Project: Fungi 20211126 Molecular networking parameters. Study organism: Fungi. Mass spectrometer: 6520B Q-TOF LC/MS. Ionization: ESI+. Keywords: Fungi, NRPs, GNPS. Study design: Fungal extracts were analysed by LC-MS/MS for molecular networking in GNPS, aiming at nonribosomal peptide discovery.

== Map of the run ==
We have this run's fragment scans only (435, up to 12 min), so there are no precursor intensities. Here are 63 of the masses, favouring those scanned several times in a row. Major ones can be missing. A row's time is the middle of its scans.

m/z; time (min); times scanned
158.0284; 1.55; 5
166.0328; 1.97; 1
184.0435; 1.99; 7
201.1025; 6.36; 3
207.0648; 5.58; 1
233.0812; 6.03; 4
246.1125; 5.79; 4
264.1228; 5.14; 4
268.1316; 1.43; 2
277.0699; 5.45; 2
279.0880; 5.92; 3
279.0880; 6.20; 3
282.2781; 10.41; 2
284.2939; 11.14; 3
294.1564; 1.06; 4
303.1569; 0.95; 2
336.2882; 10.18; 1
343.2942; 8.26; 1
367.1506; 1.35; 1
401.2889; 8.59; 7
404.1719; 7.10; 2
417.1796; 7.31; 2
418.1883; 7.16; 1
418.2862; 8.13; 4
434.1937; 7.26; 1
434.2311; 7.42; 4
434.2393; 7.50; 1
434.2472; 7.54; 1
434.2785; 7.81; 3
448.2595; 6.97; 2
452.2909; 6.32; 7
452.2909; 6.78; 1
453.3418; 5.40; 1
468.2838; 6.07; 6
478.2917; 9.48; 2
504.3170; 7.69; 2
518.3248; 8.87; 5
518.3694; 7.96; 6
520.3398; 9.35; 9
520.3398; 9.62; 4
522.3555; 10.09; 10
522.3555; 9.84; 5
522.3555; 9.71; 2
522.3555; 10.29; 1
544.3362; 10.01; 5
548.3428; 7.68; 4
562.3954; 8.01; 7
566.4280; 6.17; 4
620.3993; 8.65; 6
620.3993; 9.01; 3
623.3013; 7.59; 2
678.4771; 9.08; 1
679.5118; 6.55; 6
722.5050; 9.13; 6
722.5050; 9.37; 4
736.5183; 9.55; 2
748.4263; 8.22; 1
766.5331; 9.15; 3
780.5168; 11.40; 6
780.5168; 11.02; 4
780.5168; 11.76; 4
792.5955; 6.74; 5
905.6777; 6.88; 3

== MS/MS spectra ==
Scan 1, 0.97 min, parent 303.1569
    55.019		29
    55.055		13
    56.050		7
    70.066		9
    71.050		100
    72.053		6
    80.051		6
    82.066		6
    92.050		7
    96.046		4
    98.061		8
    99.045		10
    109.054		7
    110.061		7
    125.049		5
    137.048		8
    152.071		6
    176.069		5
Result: [M+H]+ of C13H22N2O6; a weak lead is Mycosporine glutaminol, COC1=C(NC(CO)CCC(N)=O)CC(O)(CO)CC1=O or something close to it.
Peak formulas, by exact mass: 55.019 C3H3O+; 55.055 C4H7+; 56.050 C3H6N+; 70.066 C4H8N+; 71.050 C4H7O+; 80.051 C5H6N+; 82.066 C5H8N+; 92.050 C6H6N+; 98.061 C5H8NO+; 99.045 C5H7O2+; 152.071 C8H10NO2+ loss of C5H13NO4
Structure candidates for C13H22N2O6 [M+H]+, most likely first: Mycosporine glutaminol, COC1=C(NC(CO)CCC(N)=O)CC(O)(CO)CC1=O 0.17; something else 0.83

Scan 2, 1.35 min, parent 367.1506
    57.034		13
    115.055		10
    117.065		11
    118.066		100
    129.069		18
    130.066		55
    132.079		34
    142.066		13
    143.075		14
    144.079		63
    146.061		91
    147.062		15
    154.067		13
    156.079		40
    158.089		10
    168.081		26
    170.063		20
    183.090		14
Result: [M+H]+ of C17H22N2O7; a weak lead is 1-beta-D-Glucopyranosyl-L-tryptophan, NC(Cc1cn(C2OC(CO)C(O)C(O)C2O)c2ccccc12)C(=O)O or something close to it.
Peak formulas, by exact mass: 57.034 C3H5O+; 115.055 C9H7+; 117.065 C4H9N2O2+; 118.066 C8H8N+; 129.069 C10H9+; 130.066 C9H8N+; 146.061 C9H8NO+; 168.081 C12H10N+ loss of C5H13NO7
Structure candidates for C17H22N2O7 [M+H]+, most likely first: 1-beta-D-Glucopyranosyl-L-tryptophan, NC(Cc1cn(C2OC(CO)C(O)C(O)C2O)c2ccccc12)C(=O)O 0.18; Tryptophan 2-C-mannoside, NC(Cc1c(C2OC(CO)C(O)C(O)C2O)[nH]c2ccccc12)C(=O)O 0.07; NC(Cc1c[nH]c2ccccc12)C(=O)OC1C(O)OC(CO)C(O)C1O 0.03; something else 0.72

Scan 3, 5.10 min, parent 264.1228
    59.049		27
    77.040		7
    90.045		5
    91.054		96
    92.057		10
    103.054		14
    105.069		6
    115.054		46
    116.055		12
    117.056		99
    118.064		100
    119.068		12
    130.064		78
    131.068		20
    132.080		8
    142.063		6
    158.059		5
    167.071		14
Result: Ion C14H18NO4+, likely [M+H]+ of C14H17NO4; structure open.
Peak formulas, by exact mass: 59.049 C3H7O+; 77.040 C6H5+ loss of C8H13NO4; 91.054 C7H7+ loss of C7H11NO4; 103.054 C8H7+ loss of C6H11NO4; 105.069 C8H9+ loss of C6H9NO4; 115.054 C9H7+ loss of C5H11NO4; 118.064 C8H8N+ loss of C6H10O4; 130.064 C9H8N+ loss of C5H10O4; 132.080 C9H10N+ loss of C5H8O4; 158.059 C10H8NO+ loss of C4H10O3; 167.071 C9H11O3+ loss of C5H7NO
Structure candidates for C14H17NO4 [M+H]+, most likely first: 2-indol-1-yl-6-methyloxane-3,4,5-triol, CC1OC(n2ccc3ccccc32)C(O)C(O)C1O 0.47; something else 0.53

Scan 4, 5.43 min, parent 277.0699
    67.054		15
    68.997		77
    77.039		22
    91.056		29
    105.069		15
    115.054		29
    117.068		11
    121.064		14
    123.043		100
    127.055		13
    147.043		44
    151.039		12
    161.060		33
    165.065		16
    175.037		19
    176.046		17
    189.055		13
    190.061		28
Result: Ion C14H13O6+, likely [M+H]+ of C14H12O6; structure open.
Peak formulas, by exact mass: 67.054 C5H7+; 68.997 C3HO2+; 77.039 C6H5+; 105.069 C8H9+ loss of C6H4O6; 115.054 C9H7+ loss of C5H6O6; 121.064 C8H9O+ loss of C6H4O5; 123.043 C7H7O2+ loss of C7H6O4; 127.055 C10H7+ loss of C4H6O6; 147.043 C9H7O2+ loss of C5H6O4; 151.039 C8H7O3+ loss of C6H6O3; 161.060 C10H9O2+ loss of C4H4O4; 189.055 C11H9O3+ loss of C3H4O3

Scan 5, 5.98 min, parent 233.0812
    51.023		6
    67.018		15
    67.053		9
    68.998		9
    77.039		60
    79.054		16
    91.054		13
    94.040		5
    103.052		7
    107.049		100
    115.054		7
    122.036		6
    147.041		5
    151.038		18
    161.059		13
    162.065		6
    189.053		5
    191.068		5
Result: Ion C13H13O4+, likely [M+H]+ of C13H12O4; structure open. Class: Benzopyrans.
Peak formulas, by exact mass: 51.023 C4H3+ loss of C9H10O4; 67.018 C4H3O+ loss of C9H10O3; 67.053 C5H7+ loss of C8H6O4; 68.998 C3HO2+ loss of C10H12O2; 77.039 C6H5+ loss of C7H8O4; 79.054 C6H7+ loss of C7H6O4; 91.054 C7H7+ loss of C6H6O4; 107.049 C7H7O+ loss of C6H6O3; 115.054 C9H7+ loss of C4H6O4; 151.038 C8H7O3+ loss of C5H6O; 161.059 C10H9O2+ loss of C3H4O2

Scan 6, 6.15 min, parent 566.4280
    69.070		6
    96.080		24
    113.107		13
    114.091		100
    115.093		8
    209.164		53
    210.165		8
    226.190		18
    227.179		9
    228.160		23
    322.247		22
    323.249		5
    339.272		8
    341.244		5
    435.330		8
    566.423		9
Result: Ion C30H56N5O5+, likely [M+H]+ of C30H55N5O5; structure open. This scan alone may not settle the call.
Peak formulas, by exact mass: 69.070 C5H9+; 96.080 C6H10N+; 113.107 C6H13N2+; 114.091 C6H12NO+; 209.164 C12H21N2O+; 226.190 C12H24N3O+; 227.179 C17H23+; 228.160 C12H22NO3+; 322.247 C18H32N3O2+; 341.244 C18H33N2O4+; 435.330 C24H43N4O3+ loss of C6H13NO2; 566.423 C30H56N5O5+ precursor
Structure candidates for C30H55N5O5 [M+H]+, most likely first: O=C1CCCCCNC(=O)CCCCCNC(=O)CCCCCNC(=O)CCCCCNC(=O)CCCCCN1 0.41; something else 0.59

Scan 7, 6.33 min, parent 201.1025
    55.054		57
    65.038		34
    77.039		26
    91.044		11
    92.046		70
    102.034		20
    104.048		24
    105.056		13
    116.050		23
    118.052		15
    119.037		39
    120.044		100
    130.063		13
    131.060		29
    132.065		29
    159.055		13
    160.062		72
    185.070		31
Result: Ion C12H13N2O+, likely [M+H]+ of C12H12N2O; structure open. Class: Diazanaphthalenes.
Peak formulas, by exact mass: 55.054 C4H7+ loss of C8H6N2O; 65.038 C5H5+ loss of C7H8N2O; 77.039 C6H5+ loss of C6H8N2O; 102.034 C7H4N+ loss of C5H9NO; 104.048 C7H6N+ loss of C5H7NO; 116.050 C8H6N+ loss of C4H7NO; 120.044 C7H6NO+ loss of C5H7N; 131.060 C8H7N2+ loss of C4H6O; 159.055 C9H7N2O+ loss of C3H6; 185.070 C11H9N2O+ loss of CH4
Structure candidates for C12H12N2O [M+H]+, most likely first: O=c1c2ccccc2nc2n1CCCC2 0.21; 1-methyl-2,3-dihydro-1H-pyrrolo[2,1-b]quinazolin-9-one, CC1CCc2nc3ccccc3c(=O)n21 0.05; 1,2,3,4-tetrahydropyrido[1,2-a]quinazolin-6-one, O=c1nc2n(c3ccccc13)CCCC2 0.03; something else 0.71

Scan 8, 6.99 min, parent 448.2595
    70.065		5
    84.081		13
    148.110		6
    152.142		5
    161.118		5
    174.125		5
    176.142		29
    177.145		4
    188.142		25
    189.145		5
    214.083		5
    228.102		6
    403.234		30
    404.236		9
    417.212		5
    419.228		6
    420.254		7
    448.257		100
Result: Ion C27H34N3O3+, likely [M+H]+ of C27H33N3O3; structure open.
Peak formulas, by exact mass: 70.065 C4H8N+; 84.081 C5H10N+; 152.142 C10H18N+; 161.118 C8H17O3+; 176.142 C12H18N+; 188.142 C13H18N+; 228.102 C14H14NO2+; 403.234 C26H31N2O2+ loss of CH3NO; 448.257 C27H34N3O3+ precursor
Structure candidates for C27H33N3O3 [M+H]+, most likely first: Marcfortine C, CC1(C)C=Cc2c(ccc3c2NC(=O)C32CC34CN5CCCCC5(CC3C2(C)C)C(=O)N4)O1 0.08; CC1CCN2CC34CC5(C(=O)Nc6c5ccc5c6C=CC(C)(C)O5)C(C)(C)C3CC12C(=O)N4 0.05; CC1CCN2CC34Cc5c([nH]c6c7c(ccc56)OC(C)(C)C=CO7)C(C)(C)C3CC12C(=O)N4 0.04; CC1(C)CC(=O)c2c(ccc3c2NC(=O)C32CC34CN5CCCC5(CC3C2(C)C)C(=O)N4)C1 0.03; something else 0.80

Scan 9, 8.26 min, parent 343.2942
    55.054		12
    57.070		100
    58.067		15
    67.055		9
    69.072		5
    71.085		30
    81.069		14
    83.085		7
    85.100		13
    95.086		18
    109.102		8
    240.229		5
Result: Level 3: C19H38N2O3 | [M+H]+ | Lauramidopropyl betaine or isomer | CCCCCCCCCCCC(=O)NCCC[N+](C)(C)CC(=O)[O-] Branching and double-bond position are not determined by this spectrum. (Organic acids and derivatives / Carboxylic acids and derivatives).
Peak formulas, by exact mass: 55.054 C4H7+; 57.070 C4H9+; 67.055 C5H7+; 71.085 C5H11+; 81.069 C6H9+; 83.085 C6H11+; 85.100 C6H13+; 95.086 C7H11+; 109.102 C8H13+

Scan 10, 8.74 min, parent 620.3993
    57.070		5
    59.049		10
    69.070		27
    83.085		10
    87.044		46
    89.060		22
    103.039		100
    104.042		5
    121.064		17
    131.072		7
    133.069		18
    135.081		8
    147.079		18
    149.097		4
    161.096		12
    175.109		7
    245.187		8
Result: Ion C31H58NO11+, likely [M+NH4]+ of C31H54O11; structure open.
Peak formulas, by exact mass: 57.070 C4H9+; 59.049 C3H7O+; 69.070 C5H9+; 83.085 C6H11+; 87.044 C4H7O2+; 89.060 C4H9O2+; 103.039 C4H7O3+; 121.064 C8H9O+; 135.081 C9H11O+; 161.096 C11H13O+

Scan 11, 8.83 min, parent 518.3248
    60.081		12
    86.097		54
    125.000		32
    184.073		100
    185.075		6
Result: Lipid: LPC 18:3 (C26H48NO7P, [M+H]+).
Peak formulas, by exact mass: 60.081 C3H10N+; 86.097 C5H12N+; 125.000 C2H6O4P+; 184.073 C5H15NO4P+

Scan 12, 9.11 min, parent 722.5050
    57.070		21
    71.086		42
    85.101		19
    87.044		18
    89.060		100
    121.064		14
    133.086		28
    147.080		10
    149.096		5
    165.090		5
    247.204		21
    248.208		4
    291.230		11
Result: [M+NH4]+ of C37H68O12; a weak lead is CCCCCCCCCc1ccc(OCCOCCOCCOCCOCCOCCOCCOCCOCCOCCOCCO)cc1 or something close to it. Class: Phenol ethers.
Peak formulas, by exact mass: 57.070 C4H9+; 71.086 C5H11+; 85.101 C6H13+; 87.044 C4H7O2+; 89.060 C4H9O2+; 121.064 C8H9O+; 133.086 C6H13O3+; 147.080 C10H11O+; 149.096 C10H13O+; 165.090 C10H13O2+; 247.204 C17H27O+; 291.230 C19H31O2+
Structure candidates for C37H68O12 [M+NH4]+, most likely first: CCCCCCCCCc1ccc(OCCOCCOCCOCCOCCOCCOCCOCCOCCOCCOCCO)cc1 0.37; CCCCCCC(C)(C)c1ccc(OCCOCCOCCOCCOCCOCCOCCOCCOCCOCCOCCO)cc1 0.11; CCC(C)CCC(CC)c1ccc(OCCOCCOCCOCCOCCOCCOCCOCCOCCOCCOCCO)cc1 0.06; something else 0.46

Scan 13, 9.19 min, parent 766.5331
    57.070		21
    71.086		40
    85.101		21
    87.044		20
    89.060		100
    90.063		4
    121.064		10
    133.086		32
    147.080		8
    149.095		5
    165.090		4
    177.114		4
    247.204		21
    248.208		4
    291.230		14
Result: [M+NH4]+ of C39H72O13; a weak lead is CCCCCCCCCc1ccc(OCCOCCOCCOCCOCCOCCOCCOCCOCCOCCOCCOCCO)cc1 or something close to it. Class: Phenol ethers.
Peak formulas, by exact mass: 57.070 C4H9+; 71.086 C5H11+; 85.101 C6H13+; 87.044 C4H7O2+; 89.060 C4H9O2+; 121.064 C8H9O+; 133.086 C6H13O3+; 147.080 C10H11O+; 149.095 C10H13O+; 165.090 C10H13O2+; 247.204 C17H27O+; 291.230 C19H31O2+
Structure candidates for C39H72O13 [M+NH4]+, most likely first: CCCCCCCCCc1ccc(OCCOCCOCCOCCOCCOCCOCCOCCOCCOCCOCCOCCO)cc1 0.34; CCCCCCC(C)(C)c1ccc(OCCOCCOCCOCCOCCOCCOCCOCCOCCOCCOCCOCCO)cc1 0.10; CCC(C)CCC(CC)c1ccc(OCCOCCOCCOCCOCCOCCOCCOCCOCCOCCOCCOCCO)cc1 0.06; CCCCC(CCCC)c1ccc(OCCOCCOCCOCCOCCOCCOCCOCCOCCOCCOCCOCCO)cc1 0.03; something else 0.47

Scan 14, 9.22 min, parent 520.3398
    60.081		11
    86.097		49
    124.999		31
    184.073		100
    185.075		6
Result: lysophosphatidylcholine; LPC 18:2; C26H50NO7P; [M+H]+. The chain is known only by its carbons and double bonds.
Peak formulas, by exact mass: 60.081 C3H10N+; 86.097 C5H12N+; 124.999 C2H6O4P+; 184.073 C5H15NO4P+

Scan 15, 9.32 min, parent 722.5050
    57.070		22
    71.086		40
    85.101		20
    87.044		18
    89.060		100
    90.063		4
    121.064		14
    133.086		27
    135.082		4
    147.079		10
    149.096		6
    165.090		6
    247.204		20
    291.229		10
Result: [M+NH4]+ of C37H68O12; a weak lead is CCCCCCCCCc1ccc(OCCOCCOCCOCCOCCOCCOCCOCCOCCOCCOCCO)cc1 or something close to it. Class: Phenol ethers.
Peak formulas, by exact mass: 57.070 C4H9+; 71.086 C5H11+; 85.101 C6H13+; 87.044 C4H7O2+; 89.060 C4H9O2+; 121.064 C8H9O+; 133.086 C6H13O3+; 147.079 C10H11O+; 149.096 C10H13O+; 165.090 C10H13O2+; 247.204 C17H27O+; 291.229 C19H31O2+
Structure candidates for C37H68O12 [M+NH4]+, most likely first: CCCCCCCCCc1ccc(OCCOCCOCCOCCOCCOCCOCCOCCOCCOCCOCCO)cc1 0.37; CCCCCCC(C)(C)c1ccc(OCCOCCOCCOCCOCCOCCOCCOCCOCCOCCOCCO)cc1 0.11; CCC(C)CCC(CC)c1ccc(OCCOCCOCCOCCOCCOCCOCCOCCOCCOCCOCCO)cc1 0.06; something else 0.46

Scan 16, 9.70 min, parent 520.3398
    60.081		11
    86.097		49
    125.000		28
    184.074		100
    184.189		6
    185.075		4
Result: Level 3: LPC 18:2 | C26H50NO7P | [M+H]+. Double-bond position and branching are not determined.
Peak formulas, by exact mass: 60.081 C3H10N+; 86.097 C5H12N+; 125.000 C2H6O4P+; 184.074 C5H15NO4P+

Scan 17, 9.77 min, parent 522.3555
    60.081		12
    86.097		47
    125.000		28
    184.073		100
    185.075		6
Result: Level 3: LPC 18:1 | C26H52NO7P | [M+H]+.
Peak formulas, by exact mass: 60.081 C3H10N+; 86.097 C5H12N+; 125.000 C2H6O4P+; 184.073 C5H15NO4P+

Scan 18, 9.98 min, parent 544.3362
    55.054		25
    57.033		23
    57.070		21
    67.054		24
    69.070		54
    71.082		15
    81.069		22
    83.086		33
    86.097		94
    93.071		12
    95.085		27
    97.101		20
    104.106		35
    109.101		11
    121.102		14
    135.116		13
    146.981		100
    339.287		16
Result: Likely the lipid LPC 18:1 (C26H52NO7P, [M+Na]+).
Peak formulas, by exact mass: 55.054 C4H7+; 57.033 C3H5O+; 57.070 C4H9+; 67.054 C5H7+; 69.070 C5H9+; 81.069 C6H9+; 83.086 C6H11+; 86.097 C5H12N+; 93.071 C7H9+; 95.085 C7H11+; 97.101 C7H13+; 104.106 C5H14NO+; 109.101 C8H13+; 121.102 C9H13+; 135.116 C10H15+; 146.981 C2H5NaO4P+

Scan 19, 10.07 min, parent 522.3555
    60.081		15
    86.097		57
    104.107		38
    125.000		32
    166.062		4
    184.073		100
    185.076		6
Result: Elutes with scan 18, and the two masses fit one molecule, C26H52NO7P, as [M+Na]+ there and [M+H]+ here. Level 3: LPC 18:1 | C26H52NO7P | [M+H]+. The chain is known only by its carbons and double bonds.
Peak formulas, by exact mass: 60.081 C3H10N+; 86.097 C5H12N+; 104.107 C5H14NO+; 125.000 C2H6O4P+; 166.062 C5H13NO3P+; 184.073 C5H15NO4P+

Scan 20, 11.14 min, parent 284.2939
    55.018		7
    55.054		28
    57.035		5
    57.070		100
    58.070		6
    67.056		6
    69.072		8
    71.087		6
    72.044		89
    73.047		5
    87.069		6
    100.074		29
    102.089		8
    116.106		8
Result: Ion C18H38NO+, likely [M+H]+ of C18H37NO; structure open. Class: Fatty Acyls.
Peak formulas, by exact mass: 55.018 C3H3O+; 55.054 C4H7+; 57.070 C4H9+; 71.087 C5H11+; 72.044 C3H6NO+; 116.106 C6H14NO+ loss of C12H24

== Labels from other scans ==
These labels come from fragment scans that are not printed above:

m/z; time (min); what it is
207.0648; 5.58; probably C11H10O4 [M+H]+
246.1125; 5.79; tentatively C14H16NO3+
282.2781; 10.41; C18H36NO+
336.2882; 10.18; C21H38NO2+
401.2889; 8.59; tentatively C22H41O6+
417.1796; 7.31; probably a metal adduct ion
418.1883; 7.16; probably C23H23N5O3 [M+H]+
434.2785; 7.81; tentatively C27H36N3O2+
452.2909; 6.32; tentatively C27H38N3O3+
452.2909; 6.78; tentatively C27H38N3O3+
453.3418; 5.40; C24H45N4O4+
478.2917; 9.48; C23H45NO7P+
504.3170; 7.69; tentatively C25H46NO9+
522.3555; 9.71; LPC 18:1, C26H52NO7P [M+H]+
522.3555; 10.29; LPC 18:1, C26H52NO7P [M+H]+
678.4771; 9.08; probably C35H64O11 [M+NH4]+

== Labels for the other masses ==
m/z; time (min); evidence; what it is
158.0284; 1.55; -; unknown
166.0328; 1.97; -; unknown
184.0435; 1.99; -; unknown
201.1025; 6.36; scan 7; probably C12H12N2O [M+H]+
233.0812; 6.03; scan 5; probably C13H12O4 [M+H]+
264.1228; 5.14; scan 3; probably C14H17NO4 [M+H]+
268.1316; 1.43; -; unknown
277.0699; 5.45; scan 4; probably C14H12O6 [M+H]+
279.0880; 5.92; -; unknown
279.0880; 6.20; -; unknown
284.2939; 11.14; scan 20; probably C18H37NO [M+H]+
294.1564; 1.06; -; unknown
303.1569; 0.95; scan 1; tentatively Mycosporine glutaminol or an isomer, C13H22N2O6 [M+H]+
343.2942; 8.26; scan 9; tentatively Lauramidopropyl betaine or an isomer, C19H38N2O3 [M+H]+, usually a lab contaminant
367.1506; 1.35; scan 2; tentatively 1-beta-D-Glucopyranosyl-L-tryptophan or an isomer, C17H22N2O7 [M+H]+
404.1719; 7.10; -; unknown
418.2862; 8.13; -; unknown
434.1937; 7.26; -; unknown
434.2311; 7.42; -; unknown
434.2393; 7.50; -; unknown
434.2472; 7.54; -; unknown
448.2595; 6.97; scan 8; probably C27H33N3O3 [M+H]+
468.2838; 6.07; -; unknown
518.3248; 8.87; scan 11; LPC 18:3, C26H48NO7P [M+H]+
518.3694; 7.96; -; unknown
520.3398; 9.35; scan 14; LPC 18:2, C26H50NO7P [M+H]+
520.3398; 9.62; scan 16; LPC 18:2, C26H50NO7P [M+H]+
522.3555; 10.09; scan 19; LPC 18:1, C26H52NO7P [M+H]+
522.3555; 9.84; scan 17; LPC 18:1, C26H52NO7P [M+H]+
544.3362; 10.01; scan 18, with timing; probably [M+Na]+ of the molecule that gives 522.3555 (LPC 18:1)
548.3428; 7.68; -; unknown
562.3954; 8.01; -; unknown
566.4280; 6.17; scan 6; probably C30H55N5O5 [M+H]+
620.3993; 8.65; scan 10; probably C31H54O11 [M+NH4]+
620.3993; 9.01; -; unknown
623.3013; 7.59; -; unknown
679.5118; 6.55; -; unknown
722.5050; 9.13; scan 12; tentatively CCCCCCCCCc1ccc(OCCOCCOCCOCCOCCOCCOCCOCCOCCOCCOCCO)cc1 or an isomer, C37H68O12 [M+NH4]+, usually a lab contaminant
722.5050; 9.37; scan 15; tentatively CCCCCCCCCc1ccc(OCCOCCOCCOCCOCCOCCOCCOCCOCCOCCOCCO)cc1 or an isomer, C37H68O12 [M+NH4]+, usually a lab contaminant
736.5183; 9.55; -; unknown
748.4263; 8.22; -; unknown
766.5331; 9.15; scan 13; tentatively CCCCCCCCCc1ccc(OCCOCCOCCOCCOCCOCCOCCOCCOCCOCCOCCOCCO)cc1 or an isomer, C39H72O13 [M+NH4]+, usually a lab contaminant
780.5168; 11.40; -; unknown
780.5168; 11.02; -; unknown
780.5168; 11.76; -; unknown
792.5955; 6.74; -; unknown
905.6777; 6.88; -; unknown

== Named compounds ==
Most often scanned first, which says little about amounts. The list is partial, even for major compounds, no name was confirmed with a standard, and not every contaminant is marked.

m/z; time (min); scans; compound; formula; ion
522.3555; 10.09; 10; LPC 18:1; C26H52NO7P; [M+H]+
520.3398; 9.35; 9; LPC 18:2; C26H50NO7P; [M+H]+
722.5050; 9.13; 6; tentatively CCCCCCCCCc1ccc(OCCOCCOCCOCCOCCOCCOCCOCCOCCOCCOCCO)cc1 or an isomer, usually a lab contaminant; C37H68O12; [M+NH4]+
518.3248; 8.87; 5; LPC 18:3; C26H48NO7P; [M+H]+
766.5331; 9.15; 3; tentatively CCCCCCCCCc1ccc(OCCOCCOCCOCCOCCOCCOCCOCCOCCOCCOCCOCCO)cc1 or an isomer, usually a lab contaminant; C39H72O13; [M+NH4]+
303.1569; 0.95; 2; tentatively Mycosporine glutaminol or an isomer; C13H22N2O6; [M+H]+
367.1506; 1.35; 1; tentatively 1-beta-D-Glucopyranosyl-L-tryptophan or an isomer; C17H22N2O7; [M+H]+
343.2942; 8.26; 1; tentatively Lauramidopropyl betaine or an isomer, usually a lab contaminant; C19H38N2O3; [M+H]+